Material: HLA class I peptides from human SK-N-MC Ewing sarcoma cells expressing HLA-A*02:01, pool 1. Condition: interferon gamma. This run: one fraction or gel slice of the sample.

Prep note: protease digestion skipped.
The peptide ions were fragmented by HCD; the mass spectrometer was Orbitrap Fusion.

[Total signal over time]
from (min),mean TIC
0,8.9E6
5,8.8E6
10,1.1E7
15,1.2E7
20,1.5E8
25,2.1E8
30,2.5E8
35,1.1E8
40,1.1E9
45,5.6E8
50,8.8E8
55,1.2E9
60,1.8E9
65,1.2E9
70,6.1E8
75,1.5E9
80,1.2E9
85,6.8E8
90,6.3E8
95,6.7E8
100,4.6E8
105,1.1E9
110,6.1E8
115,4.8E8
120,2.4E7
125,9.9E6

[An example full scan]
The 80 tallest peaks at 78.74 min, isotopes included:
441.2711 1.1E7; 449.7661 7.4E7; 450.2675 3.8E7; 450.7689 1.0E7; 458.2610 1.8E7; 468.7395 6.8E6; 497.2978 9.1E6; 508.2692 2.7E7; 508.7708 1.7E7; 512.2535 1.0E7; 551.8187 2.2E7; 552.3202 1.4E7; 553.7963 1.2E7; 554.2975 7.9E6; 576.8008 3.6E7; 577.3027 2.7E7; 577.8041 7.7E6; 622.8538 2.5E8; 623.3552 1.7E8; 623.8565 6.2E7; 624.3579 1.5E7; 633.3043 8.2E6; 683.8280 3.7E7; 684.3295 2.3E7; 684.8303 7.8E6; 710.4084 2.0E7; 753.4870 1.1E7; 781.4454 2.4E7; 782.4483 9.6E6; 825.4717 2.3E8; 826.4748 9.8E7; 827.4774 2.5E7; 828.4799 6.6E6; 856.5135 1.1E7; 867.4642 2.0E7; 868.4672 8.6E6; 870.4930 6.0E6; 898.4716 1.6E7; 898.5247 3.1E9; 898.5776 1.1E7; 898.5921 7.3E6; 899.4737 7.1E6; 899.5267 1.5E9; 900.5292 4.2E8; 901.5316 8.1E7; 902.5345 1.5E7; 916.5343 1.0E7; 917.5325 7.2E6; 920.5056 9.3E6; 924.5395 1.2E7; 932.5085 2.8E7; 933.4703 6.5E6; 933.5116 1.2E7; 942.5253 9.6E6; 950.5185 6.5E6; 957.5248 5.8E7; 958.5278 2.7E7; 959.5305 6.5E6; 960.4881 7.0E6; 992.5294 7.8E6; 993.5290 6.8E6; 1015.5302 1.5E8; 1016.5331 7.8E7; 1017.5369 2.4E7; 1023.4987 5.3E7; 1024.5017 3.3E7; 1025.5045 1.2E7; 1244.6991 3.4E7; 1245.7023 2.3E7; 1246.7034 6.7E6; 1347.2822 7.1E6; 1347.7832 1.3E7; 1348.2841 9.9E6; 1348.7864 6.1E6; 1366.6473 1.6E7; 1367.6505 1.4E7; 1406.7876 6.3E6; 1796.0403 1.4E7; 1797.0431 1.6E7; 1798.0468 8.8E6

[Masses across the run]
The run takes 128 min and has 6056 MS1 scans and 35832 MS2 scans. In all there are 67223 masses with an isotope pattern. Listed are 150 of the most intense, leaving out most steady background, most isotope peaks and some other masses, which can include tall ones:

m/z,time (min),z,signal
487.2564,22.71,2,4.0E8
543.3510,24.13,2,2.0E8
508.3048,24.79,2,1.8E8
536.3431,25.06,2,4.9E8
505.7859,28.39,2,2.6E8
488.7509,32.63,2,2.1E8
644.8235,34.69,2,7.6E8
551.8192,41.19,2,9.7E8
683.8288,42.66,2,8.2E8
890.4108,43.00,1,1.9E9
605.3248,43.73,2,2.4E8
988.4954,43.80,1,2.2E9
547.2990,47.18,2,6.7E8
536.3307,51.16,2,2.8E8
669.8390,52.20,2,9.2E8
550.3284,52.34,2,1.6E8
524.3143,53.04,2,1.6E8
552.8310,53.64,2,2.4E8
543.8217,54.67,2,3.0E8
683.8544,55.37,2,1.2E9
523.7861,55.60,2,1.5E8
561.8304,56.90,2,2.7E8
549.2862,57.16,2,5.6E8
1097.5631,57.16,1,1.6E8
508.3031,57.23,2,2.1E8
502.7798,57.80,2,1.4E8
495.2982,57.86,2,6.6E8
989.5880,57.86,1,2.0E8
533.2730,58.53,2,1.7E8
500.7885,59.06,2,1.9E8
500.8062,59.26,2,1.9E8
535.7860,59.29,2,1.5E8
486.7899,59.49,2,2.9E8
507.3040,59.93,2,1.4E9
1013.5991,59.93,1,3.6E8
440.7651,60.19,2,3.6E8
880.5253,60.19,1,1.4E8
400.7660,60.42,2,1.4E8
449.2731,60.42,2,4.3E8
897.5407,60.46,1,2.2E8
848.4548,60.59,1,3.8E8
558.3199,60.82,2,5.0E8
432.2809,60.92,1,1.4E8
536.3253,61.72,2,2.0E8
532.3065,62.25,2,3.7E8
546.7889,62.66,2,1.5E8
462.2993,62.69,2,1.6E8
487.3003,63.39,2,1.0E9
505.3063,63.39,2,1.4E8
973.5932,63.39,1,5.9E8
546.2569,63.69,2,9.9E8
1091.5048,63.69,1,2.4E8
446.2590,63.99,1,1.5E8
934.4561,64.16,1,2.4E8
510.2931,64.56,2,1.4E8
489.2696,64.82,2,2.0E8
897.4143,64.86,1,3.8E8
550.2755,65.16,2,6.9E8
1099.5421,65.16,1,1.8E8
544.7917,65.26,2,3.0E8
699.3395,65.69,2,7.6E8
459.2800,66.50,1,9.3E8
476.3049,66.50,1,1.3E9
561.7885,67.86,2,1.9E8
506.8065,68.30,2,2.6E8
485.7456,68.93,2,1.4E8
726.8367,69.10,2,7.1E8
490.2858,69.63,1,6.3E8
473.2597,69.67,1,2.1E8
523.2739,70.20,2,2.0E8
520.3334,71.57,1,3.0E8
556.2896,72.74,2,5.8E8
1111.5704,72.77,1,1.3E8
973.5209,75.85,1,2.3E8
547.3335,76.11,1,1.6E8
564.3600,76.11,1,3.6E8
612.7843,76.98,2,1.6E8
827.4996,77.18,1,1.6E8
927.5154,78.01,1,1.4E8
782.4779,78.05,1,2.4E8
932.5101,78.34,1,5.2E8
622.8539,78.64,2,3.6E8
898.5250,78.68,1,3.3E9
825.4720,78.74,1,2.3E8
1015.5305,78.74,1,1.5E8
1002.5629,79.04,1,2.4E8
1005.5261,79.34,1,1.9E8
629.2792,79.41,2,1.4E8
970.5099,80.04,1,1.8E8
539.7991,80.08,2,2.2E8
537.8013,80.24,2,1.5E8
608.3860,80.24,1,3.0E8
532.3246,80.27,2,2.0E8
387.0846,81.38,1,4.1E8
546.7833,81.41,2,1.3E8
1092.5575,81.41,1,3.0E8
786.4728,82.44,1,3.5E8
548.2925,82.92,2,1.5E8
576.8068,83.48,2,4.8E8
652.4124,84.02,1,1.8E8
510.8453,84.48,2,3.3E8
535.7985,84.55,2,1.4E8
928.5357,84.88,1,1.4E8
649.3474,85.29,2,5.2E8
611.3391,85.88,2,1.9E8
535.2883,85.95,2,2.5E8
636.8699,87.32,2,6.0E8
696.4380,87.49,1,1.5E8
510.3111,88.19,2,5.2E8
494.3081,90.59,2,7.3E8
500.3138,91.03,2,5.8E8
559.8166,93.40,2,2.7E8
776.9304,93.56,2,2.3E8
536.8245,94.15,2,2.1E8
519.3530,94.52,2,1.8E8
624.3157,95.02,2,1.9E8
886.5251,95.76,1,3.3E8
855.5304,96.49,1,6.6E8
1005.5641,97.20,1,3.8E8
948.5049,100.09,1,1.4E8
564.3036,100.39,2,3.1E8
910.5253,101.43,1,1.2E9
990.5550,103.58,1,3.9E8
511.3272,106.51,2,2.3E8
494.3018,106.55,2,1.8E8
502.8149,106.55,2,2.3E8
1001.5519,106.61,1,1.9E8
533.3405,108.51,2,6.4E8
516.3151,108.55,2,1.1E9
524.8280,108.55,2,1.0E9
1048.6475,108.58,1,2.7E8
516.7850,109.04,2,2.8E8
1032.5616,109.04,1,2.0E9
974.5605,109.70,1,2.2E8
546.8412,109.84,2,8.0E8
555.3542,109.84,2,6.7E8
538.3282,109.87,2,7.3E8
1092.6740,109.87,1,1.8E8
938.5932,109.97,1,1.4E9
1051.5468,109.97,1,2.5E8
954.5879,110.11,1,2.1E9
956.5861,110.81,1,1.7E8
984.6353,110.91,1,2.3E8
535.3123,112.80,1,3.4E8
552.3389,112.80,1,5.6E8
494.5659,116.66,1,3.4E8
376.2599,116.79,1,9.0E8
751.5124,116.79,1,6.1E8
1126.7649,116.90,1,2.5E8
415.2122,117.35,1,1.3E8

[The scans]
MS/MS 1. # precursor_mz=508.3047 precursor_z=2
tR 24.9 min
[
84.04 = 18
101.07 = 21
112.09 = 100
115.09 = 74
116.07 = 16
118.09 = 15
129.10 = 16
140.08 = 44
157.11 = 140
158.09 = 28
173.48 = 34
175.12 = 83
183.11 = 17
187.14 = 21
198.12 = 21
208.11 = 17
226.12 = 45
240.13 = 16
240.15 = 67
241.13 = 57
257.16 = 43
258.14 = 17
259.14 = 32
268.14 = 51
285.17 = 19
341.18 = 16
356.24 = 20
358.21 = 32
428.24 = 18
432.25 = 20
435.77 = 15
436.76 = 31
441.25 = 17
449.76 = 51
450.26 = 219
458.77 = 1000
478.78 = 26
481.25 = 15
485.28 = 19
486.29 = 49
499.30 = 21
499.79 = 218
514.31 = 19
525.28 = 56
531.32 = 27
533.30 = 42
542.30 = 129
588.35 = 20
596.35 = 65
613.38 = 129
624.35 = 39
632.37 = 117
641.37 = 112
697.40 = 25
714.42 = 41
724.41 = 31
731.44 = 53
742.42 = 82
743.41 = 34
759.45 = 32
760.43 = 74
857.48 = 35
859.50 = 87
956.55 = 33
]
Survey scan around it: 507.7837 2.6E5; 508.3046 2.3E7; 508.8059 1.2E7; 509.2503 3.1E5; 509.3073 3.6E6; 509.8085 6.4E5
Ion assignments: 499.79 p-17^2 | 542.30 b5 | 613.38 a6 | 632.37 y6 | 641.37 b6 | 112.09 immonium R-17 | 859.50 y8 | 742.42 b7 | 525.28 b5-17 | 731.44 y7 | 268.14 b2-17 | 449.76 b8^2 | 257.16 y2-17 | 714.42 a7 | 624.35 b6-17 | 358.21 y3-17 | 724.41 b7-18 | 531.32 y5 | 499.30 p-18^2 | 101.07 immonium Q | 356.24 a3 | 514.31 a5 | 285.17 b2 | 485.28 b4 | 84.04 immonium Q-17 | 441.25 b8-17^2 | 258.14 VTG internal | 240.13 VTG-18 internal | 118.09 y1
Interpretation: RQVTGVTRV
ID confidence: 99%
Next best: n/a
Source protein: Nascent polypeptide-associated complex subunit alpha, muscle-specific form (NACA, E9PAV3)

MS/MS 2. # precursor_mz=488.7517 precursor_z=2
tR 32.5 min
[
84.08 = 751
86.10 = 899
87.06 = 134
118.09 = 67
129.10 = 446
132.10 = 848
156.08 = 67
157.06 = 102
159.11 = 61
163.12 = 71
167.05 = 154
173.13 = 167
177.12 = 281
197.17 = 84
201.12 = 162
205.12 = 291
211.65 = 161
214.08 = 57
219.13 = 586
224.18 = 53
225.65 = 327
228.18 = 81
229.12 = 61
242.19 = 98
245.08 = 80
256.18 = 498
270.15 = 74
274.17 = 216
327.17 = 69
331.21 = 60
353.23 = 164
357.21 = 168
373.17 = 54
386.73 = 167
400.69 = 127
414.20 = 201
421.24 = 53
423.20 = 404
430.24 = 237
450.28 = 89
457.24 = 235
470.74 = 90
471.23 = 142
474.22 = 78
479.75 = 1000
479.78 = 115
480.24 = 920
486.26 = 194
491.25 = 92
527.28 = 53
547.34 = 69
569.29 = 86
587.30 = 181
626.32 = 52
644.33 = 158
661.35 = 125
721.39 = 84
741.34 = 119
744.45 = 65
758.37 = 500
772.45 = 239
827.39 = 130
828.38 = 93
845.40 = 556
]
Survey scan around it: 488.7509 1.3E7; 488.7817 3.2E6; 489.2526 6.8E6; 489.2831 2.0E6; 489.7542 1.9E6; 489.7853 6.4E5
Ion assignments: 479.75 p-18^2 | 480.24 p-17^2 | 86.10 immonium L/I | 132.10 y1 | 84.08 immonium K-17 | 219.13 y2 | 845.40 b8 | 758.37 b7 | 423.20 b8^2 | 414.20 b8-18^2 | 486.26 b4 | 587.30 b5 | 357.21 b3 | 201.12 y2-18 | 644.33 b6 | 87.06 immonium N | 827.39 b8-18 | 741.34 b7-17 | 242.19 b2 | 828.38 b8-17 | 491.25 y5 | 569.29 b5-18 | 245.08 DE internal | 474.22 y5-17 | 229.12 LD internal | 373.17 y4-17 | 224.18 b2-18 | 626.32 b6-18
Interpretation: KLDETGNSL
ID confidence: 99%
Next best: n/a
Source protein: DNA topoisomerase 2-alpha (TOP2A, P11388)
Likely also present: RVPPPPQSV, 2+, precursor 488.78. Ions: 118.09 y1 | 205.12 y2 | 256.18 b2 | 353.23 b3 | 450.28 b4 | 527.28 y5 | 547.34 b5 | 721.39 y7 | 772.45 b7

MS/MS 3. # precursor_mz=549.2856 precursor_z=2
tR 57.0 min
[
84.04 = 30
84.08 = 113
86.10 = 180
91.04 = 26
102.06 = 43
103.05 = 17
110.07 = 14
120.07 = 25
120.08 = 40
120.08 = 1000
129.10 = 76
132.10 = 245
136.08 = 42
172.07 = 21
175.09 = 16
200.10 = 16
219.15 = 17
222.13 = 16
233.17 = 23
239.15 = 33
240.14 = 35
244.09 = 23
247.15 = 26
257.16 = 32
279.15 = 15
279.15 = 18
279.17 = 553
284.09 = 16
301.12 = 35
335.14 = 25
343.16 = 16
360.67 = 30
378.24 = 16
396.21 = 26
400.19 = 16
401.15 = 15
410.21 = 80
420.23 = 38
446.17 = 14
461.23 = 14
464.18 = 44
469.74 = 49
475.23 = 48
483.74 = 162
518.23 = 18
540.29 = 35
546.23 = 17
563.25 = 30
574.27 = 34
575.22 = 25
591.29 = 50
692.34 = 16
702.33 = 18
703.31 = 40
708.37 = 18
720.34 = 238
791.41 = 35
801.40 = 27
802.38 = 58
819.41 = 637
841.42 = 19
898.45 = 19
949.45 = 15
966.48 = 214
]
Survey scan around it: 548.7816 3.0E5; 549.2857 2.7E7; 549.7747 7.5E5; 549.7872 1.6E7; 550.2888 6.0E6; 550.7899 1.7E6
Ion assignments: 120.08 immonium F | 819.41 b7 | 279.17 y2 | 132.10 y1 | 720.34 b6 | 966.48 b8 | 86.10 immonium L/I | 483.74 b8^2 | 84.08 immonium K-17 | 410.21 b7^2 | 802.38 b7-17 | 591.29 b5 | 475.23 b8-17^2 | 464.18 YGNE internal | 102.06 immonium E | 136.08 immonium Y | 703.31 b6-17 | 420.23 b3 | 301.12 GNE internal | 240.14 b2-17 | 540.29 p-18^2 | 791.41 a7 | 574.27 b5-17 | 239.15 b2-18 | 257.16 b2 | 360.67 b6^2 | 84.04 immonium E-18 | 801.40 b7-18 | 247.15 VF internal | 335.14 YGN internal | 244.09 NE internal | 172.07 GN internal | 841.42 y7 | 702.33 b6-18 | 219.15 VF-28 internal | 692.34 a6 | 400.19 GNEV internal | 378.24 y3 | 343.16 NEV internal | 949.45 b8-17
Interpretation: KQYGNEVFL
ID confidence: 99%
Next best: n/a
Source protein: T-complex protein 1 subunit theta (CCT8, P50990)

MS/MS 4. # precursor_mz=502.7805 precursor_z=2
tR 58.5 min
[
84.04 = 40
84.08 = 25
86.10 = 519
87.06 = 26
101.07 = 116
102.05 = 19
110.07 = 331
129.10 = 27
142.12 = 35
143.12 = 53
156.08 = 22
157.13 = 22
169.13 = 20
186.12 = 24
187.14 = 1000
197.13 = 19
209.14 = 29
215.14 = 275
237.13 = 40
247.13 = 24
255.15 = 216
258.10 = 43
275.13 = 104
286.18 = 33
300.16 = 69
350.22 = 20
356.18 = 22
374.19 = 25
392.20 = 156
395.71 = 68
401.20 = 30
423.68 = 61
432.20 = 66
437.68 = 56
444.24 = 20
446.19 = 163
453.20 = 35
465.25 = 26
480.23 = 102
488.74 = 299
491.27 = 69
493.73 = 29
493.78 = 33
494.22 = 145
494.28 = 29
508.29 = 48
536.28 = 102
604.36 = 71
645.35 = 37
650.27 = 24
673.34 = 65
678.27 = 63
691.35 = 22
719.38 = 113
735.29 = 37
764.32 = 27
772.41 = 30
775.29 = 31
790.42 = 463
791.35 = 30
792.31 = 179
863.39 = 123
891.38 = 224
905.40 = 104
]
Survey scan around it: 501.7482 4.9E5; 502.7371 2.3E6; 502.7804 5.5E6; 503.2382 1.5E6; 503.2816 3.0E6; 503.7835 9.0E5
Ion assignments: 187.14 a2 | 86.10 immonium L/I | 790.42 y7 | 110.07 immonium H | 215.14 b2 | 255.15 y2 | 392.20 y3 | 719.38 y6 | 275.13 HH internal | 604.36 y5 | 300.16 LAD internal | 491.27 y4 | 395.71 y7^2 | 237.13 y2-18 | 493.78 p-18^2 | 286.18 b3 | 772.41 y7-18 | 401.20 b4 | 465.25 DLVH internal | 374.19 y3-18 | 247.13 HH-28 internal | 350.22 LVH internal | 444.24 b8^2 | 197.13 b2-18
Interpretation: TLADLVHHV
ID confidence: 99%
Next best: n/a
Source protein: Transformation/transcription domain-associated protein (TRRAP, Q9Y4A5)

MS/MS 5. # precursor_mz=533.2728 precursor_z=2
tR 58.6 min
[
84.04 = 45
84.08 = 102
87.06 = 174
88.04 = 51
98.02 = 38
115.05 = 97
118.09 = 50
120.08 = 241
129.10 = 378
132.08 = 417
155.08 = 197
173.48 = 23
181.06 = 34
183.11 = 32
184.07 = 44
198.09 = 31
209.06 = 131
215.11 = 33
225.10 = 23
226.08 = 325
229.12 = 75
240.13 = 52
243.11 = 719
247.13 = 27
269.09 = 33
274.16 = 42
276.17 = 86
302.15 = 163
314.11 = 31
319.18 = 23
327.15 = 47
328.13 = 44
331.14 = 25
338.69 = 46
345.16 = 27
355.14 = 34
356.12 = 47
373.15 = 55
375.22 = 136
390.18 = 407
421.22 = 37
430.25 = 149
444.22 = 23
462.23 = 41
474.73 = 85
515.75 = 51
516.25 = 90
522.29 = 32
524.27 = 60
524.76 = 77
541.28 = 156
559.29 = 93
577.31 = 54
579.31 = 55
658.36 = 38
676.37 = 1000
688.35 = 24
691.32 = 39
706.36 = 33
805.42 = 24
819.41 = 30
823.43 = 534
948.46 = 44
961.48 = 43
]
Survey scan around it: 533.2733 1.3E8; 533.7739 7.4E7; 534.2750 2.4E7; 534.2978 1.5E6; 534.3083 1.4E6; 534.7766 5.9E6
Ion assignments: 676.37 y6 | 243.11 b2 | 823.43 y7 | 390.18 b3 | 226.08 b2-17 | 120.08 immonium F | 155.08 PG internal | 87.06 a1 | 302.15 FPG internal | 430.25 PGFK internal | 375.22 y3 | 84.08 immonium K-17 | 559.29 PGFKE internal | 276.17 FK internal | 474.73 b8^2 | 524.76 p-17^2 | 229.12 y2-18 | 524.27 p-18^2 | 373.15 b3-17 | 579.31 y5 | 118.09 y1 | 338.69 y6^2 | 84.04 immonium E-18 | 948.46 b8 | 462.23 GFKE internal | 691.32 b6 | 658.36 y6-18 | 215.11 a2 | 522.29 y4 | 819.41 b7 | 247.13 y2 | 805.42 y7-18 | 225.10 b2-18
Interpretation: NQFPGFKEV
ID confidence: 99%
Next best: n/a
Source protein: U1 small nuclear ribonucleoprotein A (SNRPA, P09012) (or a close relative)

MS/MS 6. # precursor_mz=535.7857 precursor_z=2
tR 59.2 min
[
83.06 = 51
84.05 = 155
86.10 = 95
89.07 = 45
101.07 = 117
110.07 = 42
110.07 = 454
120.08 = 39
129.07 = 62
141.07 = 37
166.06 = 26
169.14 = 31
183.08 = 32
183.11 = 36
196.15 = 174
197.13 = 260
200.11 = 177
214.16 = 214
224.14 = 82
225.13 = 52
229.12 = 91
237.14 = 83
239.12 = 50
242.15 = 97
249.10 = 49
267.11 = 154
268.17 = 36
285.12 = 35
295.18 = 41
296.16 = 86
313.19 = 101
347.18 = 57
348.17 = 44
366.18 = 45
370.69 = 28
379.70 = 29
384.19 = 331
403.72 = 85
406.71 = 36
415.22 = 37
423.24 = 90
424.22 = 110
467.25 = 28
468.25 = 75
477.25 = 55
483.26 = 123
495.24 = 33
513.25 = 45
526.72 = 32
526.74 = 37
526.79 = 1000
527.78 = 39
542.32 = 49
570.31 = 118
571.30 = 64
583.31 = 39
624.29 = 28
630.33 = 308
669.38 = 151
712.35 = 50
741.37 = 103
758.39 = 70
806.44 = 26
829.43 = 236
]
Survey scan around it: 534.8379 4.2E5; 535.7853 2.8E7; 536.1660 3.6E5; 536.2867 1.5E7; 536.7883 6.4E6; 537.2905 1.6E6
Ion assignments: 526.79 p-18^2 | 110.07 immonium H | 384.19 y3 | 630.33 y5 | 829.43 y7 | 214.16 a2 | 200.11 AQ internal | 84.05 immonium E-18 | 267.11 HE internal | 669.38 b6-18 | 483.26 y4 | 570.31 b5-18 | 101.07 a1 | 424.22 b4-17 | 741.37 y6-17 | 313.19 b3 | 242.15 b2 | 86.10 immonium L/I | 229.12 y2-18 | 423.24 b4-18 | 296.16 b3-17 | 403.72 b7-18^2 | 237.14 VH internal | 224.14 b2-18 | 468.25 b8-18^2 | 758.39 y6 | 571.30 b5-17 | 347.18 AQF internal | 477.25 b8^2 | 225.13 b2-17 | 239.12 HE-28 internal | 249.10 HE-18 internal | 366.18 y3-18 | 513.25 FVHE internal | 295.18 b3-18 | 120.08 immonium F | 415.22 y7^2 | 406.71 y7-17^2 | 379.70 y6^2 | 370.69 y6-18^2 | 806.44 b7-18
Interpretation: QLAQFVHEV
ID confidence: 99%
Next best: n/a
Source protein: ATP-dependent DNA helicase DDX11 (DDX11, Q96FC9) (or a close relative)

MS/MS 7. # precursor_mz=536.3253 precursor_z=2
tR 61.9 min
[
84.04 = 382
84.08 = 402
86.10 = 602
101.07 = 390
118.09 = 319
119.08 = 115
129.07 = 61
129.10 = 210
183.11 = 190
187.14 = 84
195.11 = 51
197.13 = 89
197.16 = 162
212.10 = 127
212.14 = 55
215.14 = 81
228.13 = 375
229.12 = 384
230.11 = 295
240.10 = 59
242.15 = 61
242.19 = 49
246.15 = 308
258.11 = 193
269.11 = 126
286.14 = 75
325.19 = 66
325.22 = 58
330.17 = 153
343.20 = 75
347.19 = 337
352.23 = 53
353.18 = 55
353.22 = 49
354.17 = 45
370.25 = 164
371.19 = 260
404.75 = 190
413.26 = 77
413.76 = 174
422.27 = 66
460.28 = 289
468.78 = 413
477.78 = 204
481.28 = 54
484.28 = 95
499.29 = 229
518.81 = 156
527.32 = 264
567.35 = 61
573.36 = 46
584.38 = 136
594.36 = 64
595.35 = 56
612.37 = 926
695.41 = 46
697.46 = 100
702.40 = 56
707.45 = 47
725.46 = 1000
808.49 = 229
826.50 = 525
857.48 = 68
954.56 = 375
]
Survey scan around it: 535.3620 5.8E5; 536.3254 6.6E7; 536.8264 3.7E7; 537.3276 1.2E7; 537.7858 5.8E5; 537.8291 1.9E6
Ion assignments: 725.46 b6 | 612.37 b5 | 86.10 immonium L/I | 826.50 b7 | 468.78 b8-18^2 | 84.08 immonium K-17 | 101.07 immonium Q | 229.12 y2-17 | 84.04 immonium E-18 | 228.13 y2-18 | 954.56 b8 | 347.19 y3 | 118.09 y1 | 246.15 y2 | 230.11 TQ internal | 460.28 y4 | 527.32 p-18^2 | 371.19 IQE internal | 808.49 b7-18 | 499.29 b4 | 477.78 b8^2 | 258.11 QE internal | 404.75 b7-18^2 | 413.76 b7^2 | 370.25 b3 | 330.17 y3-17 | 584.38 a5 | 212.10 TQ-18 internal | 697.46 a6 | 484.28 IQEI internal | 197.13 LT-18 internal | 187.14 LT-28 internal | 215.14 LT internal | 343.20 LTQ internal | 325.19 LTQ-18 internal | 594.36 b5-18 | 242.15 IQ internal | 240.10 QE-18 internal | 595.35 b5-17 | 702.40 y6 | 353.18 IQE-18 internal | 481.28 b4-18 | 352.23 b3-18 | 353.22 b3-17 | 242.19 b2 | 707.45 b6-18 | 573.36 y5
Interpretation: KIQEILTQV
ID confidence: 99%
Next best: n/a
Source protein: Insulin-like growth factor 2 mRNA-binding protein 3 (IGF2BP3, O00425)

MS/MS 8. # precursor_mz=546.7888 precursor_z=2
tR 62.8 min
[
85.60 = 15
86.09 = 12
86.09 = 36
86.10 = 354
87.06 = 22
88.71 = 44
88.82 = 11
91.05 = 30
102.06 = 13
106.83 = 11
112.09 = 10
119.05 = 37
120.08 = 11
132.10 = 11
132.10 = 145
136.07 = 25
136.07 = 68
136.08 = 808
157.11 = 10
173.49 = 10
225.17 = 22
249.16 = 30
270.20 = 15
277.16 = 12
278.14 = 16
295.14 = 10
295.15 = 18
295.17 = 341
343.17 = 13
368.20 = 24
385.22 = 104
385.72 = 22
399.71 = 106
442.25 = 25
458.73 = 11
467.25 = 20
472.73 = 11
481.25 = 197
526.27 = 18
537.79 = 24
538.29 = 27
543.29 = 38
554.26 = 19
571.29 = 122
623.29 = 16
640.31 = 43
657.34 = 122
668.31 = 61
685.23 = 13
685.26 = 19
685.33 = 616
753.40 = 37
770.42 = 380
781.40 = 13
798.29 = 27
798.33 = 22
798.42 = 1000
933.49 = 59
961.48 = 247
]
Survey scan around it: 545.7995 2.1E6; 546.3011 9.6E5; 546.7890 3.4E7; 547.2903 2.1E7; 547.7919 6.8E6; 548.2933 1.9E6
Ion assignments: 798.42 b7 | 136.08 immonium Y | 685.33 b6 | 770.42 a7 | 86.10 immonium L/I | 295.17 y2 | 961.48 b8 | 481.25 b8^2 | 132.10 y1 | 571.29 b5 | 657.34 a6 | 399.71 b7^2 | 385.22 b3 | 668.31 b6-17 | 933.49 a8 | 543.29 a5 | 538.29 p-17^2 | 442.25 b4 | 368.20 b3-17 | 537.79 p-18^2 | 87.06 immonium N | 554.26 b5-17 | 270.20 b2 | 781.40 b7-17 | 343.17 b6^2 | 102.06 immonium E | 277.16 y2-18 | 472.73 b8-17^2 | 112.09 immonium R-17
Interpretation: RLDGENIYI
ID confidence: 99%
Next best: n/a
Source protein: Protein 4.1 (EPB41, P11171)

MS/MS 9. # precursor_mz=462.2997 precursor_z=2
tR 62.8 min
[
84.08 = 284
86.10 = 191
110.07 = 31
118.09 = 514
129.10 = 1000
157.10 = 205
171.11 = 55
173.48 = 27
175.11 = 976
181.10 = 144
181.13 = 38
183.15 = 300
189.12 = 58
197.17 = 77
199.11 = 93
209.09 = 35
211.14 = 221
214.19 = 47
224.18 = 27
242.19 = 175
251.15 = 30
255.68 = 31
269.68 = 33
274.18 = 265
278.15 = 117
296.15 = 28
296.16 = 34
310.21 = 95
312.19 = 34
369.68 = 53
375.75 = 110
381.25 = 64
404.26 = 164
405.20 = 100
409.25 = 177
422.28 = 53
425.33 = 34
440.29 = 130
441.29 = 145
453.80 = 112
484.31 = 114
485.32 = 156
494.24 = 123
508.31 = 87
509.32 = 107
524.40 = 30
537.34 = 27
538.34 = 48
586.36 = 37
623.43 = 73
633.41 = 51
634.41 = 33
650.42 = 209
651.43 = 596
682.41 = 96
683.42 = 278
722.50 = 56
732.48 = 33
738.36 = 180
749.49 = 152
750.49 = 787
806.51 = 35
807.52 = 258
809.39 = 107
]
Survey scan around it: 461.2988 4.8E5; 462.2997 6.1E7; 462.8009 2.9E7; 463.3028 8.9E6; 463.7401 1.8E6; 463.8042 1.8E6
Ion assignments: 175.11 y2 | 118.09 y1 | 84.08 immonium K-17 | 274.18 y3 | 650.42 b6 | 157.10 y2-18 | 86.10 immonium L/I | 409.25 IPTP internal | 242.19 b2 | 749.49 b7 | 440.29 b4 | 278.15 PTP-18 internal | 484.31 y5 | 682.41 y7 | 310.21 PIV internal | 508.31 PTPIV internal | 422.28 b4-18 | 214.19 a2 | 806.51 b8 | 296.16 PTP internal | 312.19 IPT internal | 224.18 b2-18 | 537.34 b5
Interpretation: KIPTPIVGV
ID confidence: 99%
Next best: n/a
Source protein: Poly(A) polymerase alpha (PAPOLA, P51003)

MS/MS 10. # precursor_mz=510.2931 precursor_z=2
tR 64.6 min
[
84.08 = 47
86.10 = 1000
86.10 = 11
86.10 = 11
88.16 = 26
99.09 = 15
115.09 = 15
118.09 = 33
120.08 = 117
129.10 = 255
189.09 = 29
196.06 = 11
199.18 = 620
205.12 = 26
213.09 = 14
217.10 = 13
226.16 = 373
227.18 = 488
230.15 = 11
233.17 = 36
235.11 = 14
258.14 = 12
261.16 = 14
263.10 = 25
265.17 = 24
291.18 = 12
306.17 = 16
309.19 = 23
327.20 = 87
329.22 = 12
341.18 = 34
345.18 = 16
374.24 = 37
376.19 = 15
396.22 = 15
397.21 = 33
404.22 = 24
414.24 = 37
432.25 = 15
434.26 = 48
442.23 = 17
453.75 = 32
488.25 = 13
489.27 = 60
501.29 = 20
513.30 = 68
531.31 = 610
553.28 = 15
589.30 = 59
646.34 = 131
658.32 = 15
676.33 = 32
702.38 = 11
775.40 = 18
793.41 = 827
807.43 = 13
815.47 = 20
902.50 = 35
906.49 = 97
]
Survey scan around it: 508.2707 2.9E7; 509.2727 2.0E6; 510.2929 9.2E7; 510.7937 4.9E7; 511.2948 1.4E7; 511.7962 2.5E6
Ion assignments: 86.10 immonium L/I | 793.41 y7 | 199.18 a2 | 531.31 y5 | 227.18 b2 | 226.16 PK internal | 646.34 y6 | 120.08 immonium F | 906.49 y8 | 327.20 PKT internal | 513.30 y5-18 | 489.27 b4 | 434.26 y4 | 84.08 immonium K-17 | 414.24 PKTS internal | 374.24 b3 | 233.17 LF-28 internal | 902.50 b8 | 341.18 DPK internal | 118.09 y1 | 397.21 y7^2 | 453.75 y8^2 | 189.09 TS internal | 205.12 y2 | 263.10 FD internal | 309.19 PKT-18 internal | 501.29 p-18^2 | 815.47 b7 | 775.40 y7-18 | 442.23 DPKT internal | 306.17 y3 | 376.19 LFD internal | 261.16 LF internal | 235.11 FD-28 internal | 213.09 DP internal | 488.25 FDPK internal | 230.15 KT internal
Interpretation: ILFDPKTSV
ID confidence: 99%
Next best: n/a
Source protein: CAP-Gly domain-containing linker protein 4 (CLIP4, Q8N3C7)

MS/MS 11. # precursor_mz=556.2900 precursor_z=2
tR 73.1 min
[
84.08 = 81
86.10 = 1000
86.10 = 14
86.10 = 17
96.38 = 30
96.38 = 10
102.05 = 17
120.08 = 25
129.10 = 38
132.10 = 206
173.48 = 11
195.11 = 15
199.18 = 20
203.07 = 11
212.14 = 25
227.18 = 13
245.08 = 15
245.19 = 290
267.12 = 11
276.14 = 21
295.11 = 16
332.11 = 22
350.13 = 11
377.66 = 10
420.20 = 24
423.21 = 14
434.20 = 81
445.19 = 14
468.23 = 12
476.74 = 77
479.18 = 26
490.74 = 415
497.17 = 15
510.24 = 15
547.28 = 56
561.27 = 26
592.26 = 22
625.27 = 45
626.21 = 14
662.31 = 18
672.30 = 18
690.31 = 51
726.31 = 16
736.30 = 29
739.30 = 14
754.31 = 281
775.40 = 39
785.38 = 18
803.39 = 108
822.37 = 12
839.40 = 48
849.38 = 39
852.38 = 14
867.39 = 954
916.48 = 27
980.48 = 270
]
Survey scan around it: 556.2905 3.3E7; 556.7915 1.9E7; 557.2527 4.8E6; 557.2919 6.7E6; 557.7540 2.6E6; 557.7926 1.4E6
Ion assignments: 86.10 immonium L/I | 867.39 b7 | 490.74 b8^2 | 245.19 y2 | 754.31 b6 | 980.48 b8 | 132.10 y1 | 803.39 b7-64 | 434.20 b7^2 | 84.08 immonium K-17 | 547.28 p-18^2 | 690.31 b6-64 | 839.40 a7 | 625.27 b5 | 849.38 b7-18 | 736.30 b6-18 | 916.48 b8-64 | 479.18 FSDE internal | 561.27 b5-64 | 212.14 b2-64 | 120.08 immonium F | 332.11 SDE internal | 276.14 b2 | 102.05 immonium E | 295.11 M(ox)F internal | 726.31 a6 | 245.08 DE internal | 497.17 M(ox)FSD internal | 510.24 b4 | 445.19 SDEI internal | 423.21 b3 | 227.18 y2-18 | 350.13 FSD internal | 203.07 SD internal | 267.12 M(ox)F-28 internal | 377.66 b6^2
Interpretation: KM(ox)FSDEILL
ID confidence: 99%
Next best: n/a
Source protein: Protein O-glucosyltransferase 3 (POGLUT3, Q7Z4H8)

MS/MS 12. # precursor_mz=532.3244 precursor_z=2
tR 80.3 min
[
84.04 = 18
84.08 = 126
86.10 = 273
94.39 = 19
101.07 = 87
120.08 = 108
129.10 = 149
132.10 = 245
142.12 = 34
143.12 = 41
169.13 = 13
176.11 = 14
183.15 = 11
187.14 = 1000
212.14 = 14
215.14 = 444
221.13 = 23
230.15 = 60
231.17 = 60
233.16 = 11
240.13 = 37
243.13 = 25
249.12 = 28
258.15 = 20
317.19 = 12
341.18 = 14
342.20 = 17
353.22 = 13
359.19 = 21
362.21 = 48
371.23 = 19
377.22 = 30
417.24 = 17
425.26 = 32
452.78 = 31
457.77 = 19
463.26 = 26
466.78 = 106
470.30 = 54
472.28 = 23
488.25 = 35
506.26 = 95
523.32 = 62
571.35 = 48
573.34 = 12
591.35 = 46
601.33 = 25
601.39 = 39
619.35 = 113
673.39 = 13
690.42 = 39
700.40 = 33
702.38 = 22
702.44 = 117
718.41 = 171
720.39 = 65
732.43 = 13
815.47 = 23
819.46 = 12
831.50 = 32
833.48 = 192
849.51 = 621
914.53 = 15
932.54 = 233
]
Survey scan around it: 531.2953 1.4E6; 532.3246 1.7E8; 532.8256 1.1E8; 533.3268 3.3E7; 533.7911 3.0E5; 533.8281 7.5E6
Ion assignments: 187.14 a2 | 849.51 y7 | 215.14 b2 | 86.10 immonium L/I | 132.10 y1 | 932.54 b8 | 833.48 b7 | 84.08 immonium K-17 | 702.44 y6 | 120.08 immonium F | 466.78 b8^2 | 506.26 FTKE internal | 720.39 b6 | 523.32 p-18^2 | 231.17 y2 | 230.15 TK internal | 470.30 KELV internal | 362.21 b3 | 591.35 b5 | 601.39 y5 | 240.13 KE-18 internal | 831.50 y7-18 | 425.26 y7^2 | 377.22 FTK internal | 249.12 FT internal | 463.26 b4 | 243.13 EL internal | 472.28 TKEL internal | 221.13 FT-28 internal | 815.47 b7-18 | 702.38 b6-18 | 359.19 TKE internal | 258.15 KE internal | 457.77 b8-18^2 | 371.23 KEL internal | 84.04 immonium E-18 | 417.24 b7^2 | 342.20 ELV internal | 914.53 b8-18 | 212.14 TK-18 internal | 341.18 TKE-18 internal | 353.22 KEL-18 internal | 573.34 b5-18
Interpretation: TLFTKELVL
ID confidence: 99%
Next best: n/a
Source protein: Staphylococcal nuclease domain-containing protein 1 (SND1, Q7KZF4)

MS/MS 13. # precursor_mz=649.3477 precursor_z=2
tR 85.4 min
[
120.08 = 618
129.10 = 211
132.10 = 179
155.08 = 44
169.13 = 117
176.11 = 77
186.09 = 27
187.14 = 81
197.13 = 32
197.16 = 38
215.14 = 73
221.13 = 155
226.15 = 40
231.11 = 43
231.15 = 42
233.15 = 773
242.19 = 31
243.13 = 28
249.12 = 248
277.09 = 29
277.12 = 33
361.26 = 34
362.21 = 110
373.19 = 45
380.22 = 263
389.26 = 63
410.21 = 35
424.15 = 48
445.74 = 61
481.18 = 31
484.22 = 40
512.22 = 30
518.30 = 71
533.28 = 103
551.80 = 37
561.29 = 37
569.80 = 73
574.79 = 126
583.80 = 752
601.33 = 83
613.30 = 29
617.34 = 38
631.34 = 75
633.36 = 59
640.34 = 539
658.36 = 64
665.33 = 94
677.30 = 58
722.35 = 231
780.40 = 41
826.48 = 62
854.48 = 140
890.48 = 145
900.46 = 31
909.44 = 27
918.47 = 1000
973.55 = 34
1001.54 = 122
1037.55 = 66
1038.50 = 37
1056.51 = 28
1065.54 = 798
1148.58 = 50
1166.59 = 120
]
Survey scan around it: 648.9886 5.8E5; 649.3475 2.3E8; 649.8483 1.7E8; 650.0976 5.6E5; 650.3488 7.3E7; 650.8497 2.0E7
Ion assignments: 918.47 b8 | 1065.54 b9 | 233.15 y2 | 583.80 b10^2 | 120.08 immonium F | 640.34 p-18^2 | 380.22 y3 | 249.12 FT internal | 722.35 b6 | 132.10 y1 | 221.13 FT-28 internal | 890.48 a8 | 854.48 b8-64 | 574.79 b10-18^2 | 1001.54 b9-64 | 1166.59 b10 | 169.13 PV-28 internal | 362.21 y3-18 | 533.28 b9^2 | 665.33 b5 | 601.33 b5-64 | 215.14 y2-18 | 518.30 b4 | 1037.55 a9 | 658.36 b6-64 | 389.26 b3 | 633.36 y6 | 1148.58 b10-18 | 424.15 FEM(ox) internal | 155.08 GP internal | 231.11 FT-18 internal | 780.40 y7 | 617.34 p-64^2 | 1038.50 y9-18 | 410.21 b7^2 | 361.26 a3 | 277.12 FE internal | 197.13 PV internal | 900.46 b8-18 | 481.18 FEM(ox)G internal | 242.19 b2 | 277.09 EM(ox) internal | 1056.51 y9 | 909.44 y8
Interpretation: KIFEM(ox)GPVFTL
ID confidence: 99%
Next best: n/a
Source protein: Cytochrome c oxidase subunit 2 (MT-CO2, P00403)

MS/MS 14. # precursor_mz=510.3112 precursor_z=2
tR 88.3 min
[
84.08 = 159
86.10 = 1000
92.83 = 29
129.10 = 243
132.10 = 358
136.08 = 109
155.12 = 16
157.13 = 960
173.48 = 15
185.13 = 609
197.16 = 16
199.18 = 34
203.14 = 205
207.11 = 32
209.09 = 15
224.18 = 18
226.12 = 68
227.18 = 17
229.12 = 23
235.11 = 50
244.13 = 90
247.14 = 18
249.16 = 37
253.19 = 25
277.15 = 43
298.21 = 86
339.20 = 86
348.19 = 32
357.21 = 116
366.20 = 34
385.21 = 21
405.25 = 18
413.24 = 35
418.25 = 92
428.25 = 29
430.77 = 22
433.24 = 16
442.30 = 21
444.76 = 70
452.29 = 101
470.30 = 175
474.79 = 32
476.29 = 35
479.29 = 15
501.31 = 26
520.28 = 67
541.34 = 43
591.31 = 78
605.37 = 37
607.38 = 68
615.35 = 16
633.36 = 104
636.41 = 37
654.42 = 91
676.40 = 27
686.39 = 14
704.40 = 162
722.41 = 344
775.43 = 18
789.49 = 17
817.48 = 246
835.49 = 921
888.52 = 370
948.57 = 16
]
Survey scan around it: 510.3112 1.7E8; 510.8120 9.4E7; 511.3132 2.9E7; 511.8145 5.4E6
Ion assignments: 86.10 immonium L/I | 157.13 a2 | 835.49 y7 | 185.13 b2 | 888.52 b8 | 132.10 y1 | 722.41 y6 | 817.48 b7 | 203.14 y2 | 470.30 LLDK internal | 704.40 y6-18 | 84.08 immonium K-17 | 357.21 LDK internal | 136.08 immonium Y | 418.25 y7^2 | 654.42 b6 | 244.13 DK internal | 298.21 b3 | 444.76 b8^2 | 607.38 y5 | 520.28 DKLY internal | 235.11 YA internal | 541.34 b5 | 277.15 LY internal | 249.16 LY-28 internal | 636.41 b6-18 | 413.24 b4 | 476.29 KLYA internal | 366.20 y3 | 199.18 LL-28 internal | 474.79 y8^2 | 348.19 y3-18 | 207.11 YA-28 internal | 501.31 p-18^2 | 229.12 LD internal | 405.25 KLY internal | 789.49 a7 | 227.18 LL internal | 948.57 y8 | 479.29 y4
Interpretation: ALLDKLYAL
ID confidence: 99%
Next best: n/a
Source protein: U3 small nucleolar ribonucleoprotein protein IMP3 (IMP3, Q9NV31)

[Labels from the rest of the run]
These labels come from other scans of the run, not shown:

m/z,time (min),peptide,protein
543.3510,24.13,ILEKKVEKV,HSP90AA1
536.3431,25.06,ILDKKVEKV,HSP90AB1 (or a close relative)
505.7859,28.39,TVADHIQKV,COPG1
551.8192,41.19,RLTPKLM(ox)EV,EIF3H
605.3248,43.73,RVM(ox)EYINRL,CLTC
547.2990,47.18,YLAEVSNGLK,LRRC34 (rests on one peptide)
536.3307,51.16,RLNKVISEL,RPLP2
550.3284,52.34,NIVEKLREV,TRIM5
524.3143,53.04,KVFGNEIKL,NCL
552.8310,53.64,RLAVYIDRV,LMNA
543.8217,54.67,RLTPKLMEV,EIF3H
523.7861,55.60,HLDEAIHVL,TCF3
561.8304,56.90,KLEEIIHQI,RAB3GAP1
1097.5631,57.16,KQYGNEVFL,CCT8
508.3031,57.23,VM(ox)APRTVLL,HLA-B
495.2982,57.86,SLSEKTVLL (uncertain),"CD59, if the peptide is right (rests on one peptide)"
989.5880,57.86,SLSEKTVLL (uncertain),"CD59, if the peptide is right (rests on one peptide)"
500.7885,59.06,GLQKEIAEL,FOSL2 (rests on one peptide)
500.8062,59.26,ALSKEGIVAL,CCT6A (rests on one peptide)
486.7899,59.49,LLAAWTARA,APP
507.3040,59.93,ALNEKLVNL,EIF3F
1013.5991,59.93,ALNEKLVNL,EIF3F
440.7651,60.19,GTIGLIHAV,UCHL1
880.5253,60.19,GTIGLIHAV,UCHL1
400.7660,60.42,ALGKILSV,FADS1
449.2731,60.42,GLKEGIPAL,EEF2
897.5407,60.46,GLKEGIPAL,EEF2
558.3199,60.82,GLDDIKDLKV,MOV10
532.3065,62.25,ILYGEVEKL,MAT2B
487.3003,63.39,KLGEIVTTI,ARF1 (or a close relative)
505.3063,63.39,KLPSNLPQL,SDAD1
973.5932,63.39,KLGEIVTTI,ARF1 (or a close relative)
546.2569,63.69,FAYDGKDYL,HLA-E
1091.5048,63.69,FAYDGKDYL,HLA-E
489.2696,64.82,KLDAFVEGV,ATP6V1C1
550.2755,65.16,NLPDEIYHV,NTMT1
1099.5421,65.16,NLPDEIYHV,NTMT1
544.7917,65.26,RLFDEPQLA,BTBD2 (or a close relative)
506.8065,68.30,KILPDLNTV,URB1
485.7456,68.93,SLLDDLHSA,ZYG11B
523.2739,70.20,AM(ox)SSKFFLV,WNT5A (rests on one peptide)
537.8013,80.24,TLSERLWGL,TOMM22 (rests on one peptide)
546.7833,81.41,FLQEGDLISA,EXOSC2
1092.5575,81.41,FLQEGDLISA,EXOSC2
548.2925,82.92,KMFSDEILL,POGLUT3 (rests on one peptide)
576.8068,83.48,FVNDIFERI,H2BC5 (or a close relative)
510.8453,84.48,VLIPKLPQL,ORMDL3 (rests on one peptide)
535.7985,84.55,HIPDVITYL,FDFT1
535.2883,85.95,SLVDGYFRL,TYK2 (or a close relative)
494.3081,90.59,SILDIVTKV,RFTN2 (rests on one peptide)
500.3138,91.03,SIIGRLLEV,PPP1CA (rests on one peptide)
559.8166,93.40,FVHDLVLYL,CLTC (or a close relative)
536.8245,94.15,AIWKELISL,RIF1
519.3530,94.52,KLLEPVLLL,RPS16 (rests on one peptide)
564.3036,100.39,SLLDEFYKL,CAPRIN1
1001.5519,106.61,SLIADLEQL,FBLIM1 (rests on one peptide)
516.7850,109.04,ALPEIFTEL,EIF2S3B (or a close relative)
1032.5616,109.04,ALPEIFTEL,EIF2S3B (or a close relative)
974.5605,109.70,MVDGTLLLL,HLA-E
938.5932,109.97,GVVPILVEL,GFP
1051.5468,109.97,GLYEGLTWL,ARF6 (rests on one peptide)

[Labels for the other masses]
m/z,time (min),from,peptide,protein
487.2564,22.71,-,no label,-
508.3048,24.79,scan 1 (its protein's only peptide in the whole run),RQVTGVTRV,NACA (rests on one peptide)
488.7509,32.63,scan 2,KLDETGNSL,TOP2A
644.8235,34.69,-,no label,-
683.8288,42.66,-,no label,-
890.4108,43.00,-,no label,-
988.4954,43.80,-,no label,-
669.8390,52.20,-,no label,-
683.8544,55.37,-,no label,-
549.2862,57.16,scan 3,KQYGNEVFL,CCT8
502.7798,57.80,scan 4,TLADLVHHV,TRRAP
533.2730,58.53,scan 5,NQFPGFKEV,SNRPA (or a close relative)
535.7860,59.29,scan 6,QLAQFVHEV,DDX11 (or a close relative)
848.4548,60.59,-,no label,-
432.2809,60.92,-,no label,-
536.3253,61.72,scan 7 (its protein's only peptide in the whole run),KIQEILTQV,IGF2BP3 (rests on one peptide)
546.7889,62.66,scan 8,RLDGENIYI,EPB41
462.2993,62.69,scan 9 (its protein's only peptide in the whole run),KIPTPIVGV,PAPOLA (rests on one peptide)
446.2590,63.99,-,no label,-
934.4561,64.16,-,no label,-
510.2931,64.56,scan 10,ILFDPKTSV,CLIP4
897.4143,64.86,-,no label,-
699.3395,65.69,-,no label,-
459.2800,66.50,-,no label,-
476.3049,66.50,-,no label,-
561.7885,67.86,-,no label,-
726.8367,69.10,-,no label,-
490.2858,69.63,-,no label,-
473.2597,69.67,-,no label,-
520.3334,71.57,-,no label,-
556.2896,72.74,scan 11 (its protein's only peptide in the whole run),KM(ox)FSDEILL,POGLUT3 (rests on one peptide)
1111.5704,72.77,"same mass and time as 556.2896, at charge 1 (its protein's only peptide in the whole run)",KM(ox)FSDEILL,POGLUT3 (rests on one peptide)
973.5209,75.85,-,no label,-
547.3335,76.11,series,"likely a PEG-type polymer or detergent, one of a series with steps of C2H4O",-
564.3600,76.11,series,"likely a PEG-type polymer or detergent, one of a series with steps of C2H4O",-
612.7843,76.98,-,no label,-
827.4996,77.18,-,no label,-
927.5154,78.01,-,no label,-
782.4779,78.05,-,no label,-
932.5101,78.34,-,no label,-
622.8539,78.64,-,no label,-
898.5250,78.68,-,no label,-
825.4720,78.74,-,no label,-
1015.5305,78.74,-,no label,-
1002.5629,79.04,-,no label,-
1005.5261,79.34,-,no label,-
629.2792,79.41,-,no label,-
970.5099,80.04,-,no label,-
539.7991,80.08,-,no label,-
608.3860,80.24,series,"likely a PEG-type polymer or detergent, one of a series with steps of C2H4O",-
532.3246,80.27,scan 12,TLFTKELVL,SND1
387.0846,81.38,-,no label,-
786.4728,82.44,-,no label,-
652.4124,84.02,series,"likely a PEG-type polymer or detergent, one of a series with steps of C2H4O",-
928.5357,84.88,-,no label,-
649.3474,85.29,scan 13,KIFEM(ox)GPVFTL,MT-CO2
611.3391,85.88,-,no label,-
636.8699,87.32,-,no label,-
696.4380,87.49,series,"likely a PEG-type polymer or detergent, one of a series with steps of C2H4O",-
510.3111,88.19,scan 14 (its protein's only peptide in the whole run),ALLDKLYAL,IMP3 (rests on one peptide)
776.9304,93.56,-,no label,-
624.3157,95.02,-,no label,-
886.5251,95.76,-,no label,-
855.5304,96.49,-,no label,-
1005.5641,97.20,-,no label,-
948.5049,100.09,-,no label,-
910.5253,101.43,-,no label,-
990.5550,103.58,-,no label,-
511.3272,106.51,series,"likely a PEG-type polymer or detergent, one of a series with steps of C2H4O",-
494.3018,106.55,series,"likely a PEG-type polymer or detergent, one of a series with steps of C2H4O",-
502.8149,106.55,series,"likely a PEG-type polymer or detergent, one of a series with steps of C2H4O",-
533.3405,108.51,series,"likely a PEG-type polymer or detergent, one of a series with steps of C2H4O",-
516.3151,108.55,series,"likely a PEG-type polymer or detergent, one of a series with steps of C2H4O",-
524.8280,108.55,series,"likely a PEG-type polymer or detergent, one of a series with steps of C2H4O",-
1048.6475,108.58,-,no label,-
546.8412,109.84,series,"likely a PEG-type polymer or detergent, one of a series with steps of C2H4O",-
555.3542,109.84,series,"likely a PEG-type polymer or detergent, one of a series with steps of C2H4O",-
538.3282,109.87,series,"likely a PEG-type polymer or detergent, one of a series with steps of C2H4O",-
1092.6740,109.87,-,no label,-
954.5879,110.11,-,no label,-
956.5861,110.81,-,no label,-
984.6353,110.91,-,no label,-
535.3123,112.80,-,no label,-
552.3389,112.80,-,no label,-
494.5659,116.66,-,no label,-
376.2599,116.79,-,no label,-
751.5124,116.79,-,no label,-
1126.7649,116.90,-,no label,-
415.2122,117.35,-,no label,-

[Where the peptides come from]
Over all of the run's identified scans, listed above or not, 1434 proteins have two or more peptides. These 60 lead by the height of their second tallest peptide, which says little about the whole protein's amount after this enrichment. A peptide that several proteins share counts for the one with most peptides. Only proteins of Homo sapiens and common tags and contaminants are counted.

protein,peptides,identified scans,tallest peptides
"Clathrin heavy chain 1 (CLTC, Q00610)",10,77,2.7E8 2.4E8 2.3E6
"HLA class I histocompatibility antigen, alpha chain E (HLA-E, P13747)",4,45,9.9E8 2.2E8 1.3E7
"Large ribosomal subunit protein uL29 (RPL35, P42766)",3,19,1.1E8 8.3E7 3.9E7
"Coatomer subunit gamma-1 (COPG1, Q9Y678)",3,20,2.6E8 7.6E7 1.0E7
"Eukaryotic translation initiation factor 2 subunit 3B (EIF2S3B, Q2VIR3) (or a close relative)",4,20,2.8E8 7.2E7 3.0E6
"Helicase MOV-10 (MOV10, Q9HCE1)",6,23,5.0E8 5.3E7 1.7E7
"Heat shock protein HSP 90-beta (HSP90AB1, P08238)",7,46,4.9E8 5.0E7 2.2E6
"HLA class I histocompatibility antigen, C alpha chain (HLA-C, P10321)",4,13,8.5E7 3.6E7 1.4E7
"Telomere-associated protein RIF1 (RIF1, Q5UIP0)",6,24,2.1E8 3.5E7 2.5E7
"BTB/POZ domain-containing protein 2 (BTBD2, Q9BX70)",2,19,3.0E8 3.3E7
"ER membrane protein complex subunit 1 (EMC1, Q8N766)",6,13,1.1E8 3.2E7 7.1E6
"Nucleolar pre-ribosomal-associated protein 1 (URB1, O60287)",6,17,2.6E8 3.1E7 3.6E6
"Proliferating cell nuclear antigen (PCNA, P12004)",3,12,5.2E7 3.0E7 6.6E6
"Ataxin-10 (ATXN10, Q9UBB4)",4,15,7.6E7 2.9E7 0
"26S proteasome non-ATPase regulatory subunit 3 (PSMD3, O43242)",8,18,7.6E7 2.7E7 2.3E7
"Exportin-2 (CSE1L, P55060)",5,14,9.8E7 2.7E7 4.5E6
"Large ribosomal subunit protein uL6 (RPL9, P32969)",2,8,3.3E7 2.7E7
"Large ribosomal subunit protein P2 (RPLP2, P05387)",2,19,2.8E8 2.6E7
"Targeting protein for Xklp2 (TPX2, Q9ULW0)",4,11,8.1E7 2.6E7 4.4E6
"Acyl-CoA (8-3)-desaturase (FADS1, O60427)",3,10,1.4E8 2.6E7 1.8E6
"Transformation/transcription domain-associated protein (TRRAP, Q9Y4A5)",13,32,1.4E8 2.5E7 1.5E7
"COP9 signalosome complex subunit 3 (COPS3, Q9UNS2)",3,11,3.0E7 2.5E7 1.9E6
"DNA-dependent protein kinase catalytic subunit (PRKDC, P78527)",29,49,5.8E7 2.3E7 1.6E7
"Matrin-3 (MATR3, P43243)",6,14,3.3E7 2.2E7 1.7E7
"ATP-dependent DNA/RNA helicase DHX36 (DHX36, Q9H2U1)",5,21,4.5E7 2.0E7 1.7E6
"Neurofibromin (NF1, P21359)",4,16,2.6E7 2.0E7 4.6E6
"Glyceraldehyde-3-phosphate dehydrogenase (GAPDH, P04406)",5,13,6.1E7 1.9E7 3.2E6
"Probable rRNA-processing protein EBP2 (EBNA1BP2, Q99848)",5,12,5.2E7 1.9E7 7.3E6
"Ganglioside-induced differentiation-associated protein 1 (GDAP1, Q8TB36)",4,11,1.2E8 1.9E7 1.7E6
"Protein FAM83D (FAM83D, Q9H4H8)",3,8,3.1E7 1.9E7 1.1E7
"Eukaryotic translation initiation factor 3 subunit H (EIF3H, O15372)",5,59,9.7E8 1.8E7 2.3E6
"HLA class I histocompatibility antigen, B alpha chain (HLA-B, P01889)",13,31,2.1E8 1.7E7 1.0E7
"Filamin-A (FLNA, P21333)",11,21,2.6E7 1.7E7 1.3E7
"Interleukin enhancer-binding factor 2 (ILF2, Q12905)",4,10,2.3E7 1.7E7 3.8E6
"Tensin-1 (TNS1, Q9HBL0)",2,4,3.7E7 1.7E7
"Cytoplasmic dynein 1 heavy chain 1 (DYNC1H1, Q14204)",25,49,2.7E7 1.6E7 1.6E7
"Small subunit processome component 20 homolog (UTP20, O75691)",7,25,1.3E8 1.6E7 1.2E7
"DNA polymerase alpha subunit B (POLA2, Q14181)",4,11,4.0E7 1.6E7 8.5E6
"Neutral amino acid transporter B(0) (SLC1A5, Q15758)",6,9,1.6E7 1.6E7 8.7E5
"Ubiquitin-conjugating enzyme E2 H (UBE2H, P62256)",2,5,2.4E7 1.6E7
"Plectin (PLEC, Q15149)",19,33,1.6E7 1.5E7 9.2E6
"E3 ubiquitin-protein ligase UHRF1 (UHRF1, Q96T88)",5,16,1.1E8 1.5E7 5.5E6
"U5 small nuclear ribonucleoprotein 200 kDa helicase (SNRNP200, O75643)",7,14,3.1E7 1.5E7 8.6E5
"Kinesin-associated protein 3 (KIFAP3, Q92845)",2,5,1.7E7 1.5E7
"DNA topoisomerase 2-alpha (TOP2A, P11388)",4,24,2.1E8 1.4E7 1.8E6
"E3 ubiquitin-protein ligase BRE1A (RNF20, Q5VTR2)",6,16,4.1E7 1.4E7 2.7E6
"Lon protease homolog 2, peroxisomal (LONP2, Q86WA8)",2,14,1.0E8 1.4E7
"Cleavage stimulation factor subunit 3 (CSTF3, Q12996)",4,12,3.3E7 1.4E7 4.4E6
"Rho guanine nucleotide exchange factor 2 (ARHGEF2, Q92974)",6,11,1.5E7 1.4E7 8.2E6
"Mortality factor 4-like protein 1 (MORF4L1, Q9UBU8)",2,10,2.2E7 1.4E7
"Proteasome subunit beta type-5 (PSMB5, P28074) (or a close relative)",2,4,2.1E7 1.4E7
"Histone acetyltransferase p300 (EP300, Q09472)",5,43,9.3E7 1.3E7 2.5E6
"Signal transducer and activator of transcription 2 (STAT2, P52630)",8,20,3.0E7 1.3E7 7.2E6
"Nuclear pore complex protein Nup205 (NUP205, Q92621)",8,18,7.2E7 1.3E7 1.2E7
"Eukaryotic translation initiation factor 3 subunit E (EIF3E, P60228)",4,15,1.2E8 1.3E7 2.3E6
"Serpin H1 (SERPINH1, P50454)",6,14,1.9E7 1.3E7 1.2E7
"Pre-mRNA-processing-splicing factor 8 (PRPF8, Q6P2Q9)",5,14,2.9E7 1.3E7 1.6E6
"Interferon-induced transmembrane protein 3 (IFITM3, Q01628) (or a close relative)",4,13,4.7E7 1.3E7 4.0E5
"E3 ubiquitin-protein ligase UBR4 (UBR4, Q5T4S7)",6,10,2.3E7 1.3E7 3.4E6
"Cytosolic 5'-nucleotidase 3A (NT5C3A, Q9H0P0)",2,10,1.8E7 1.3E7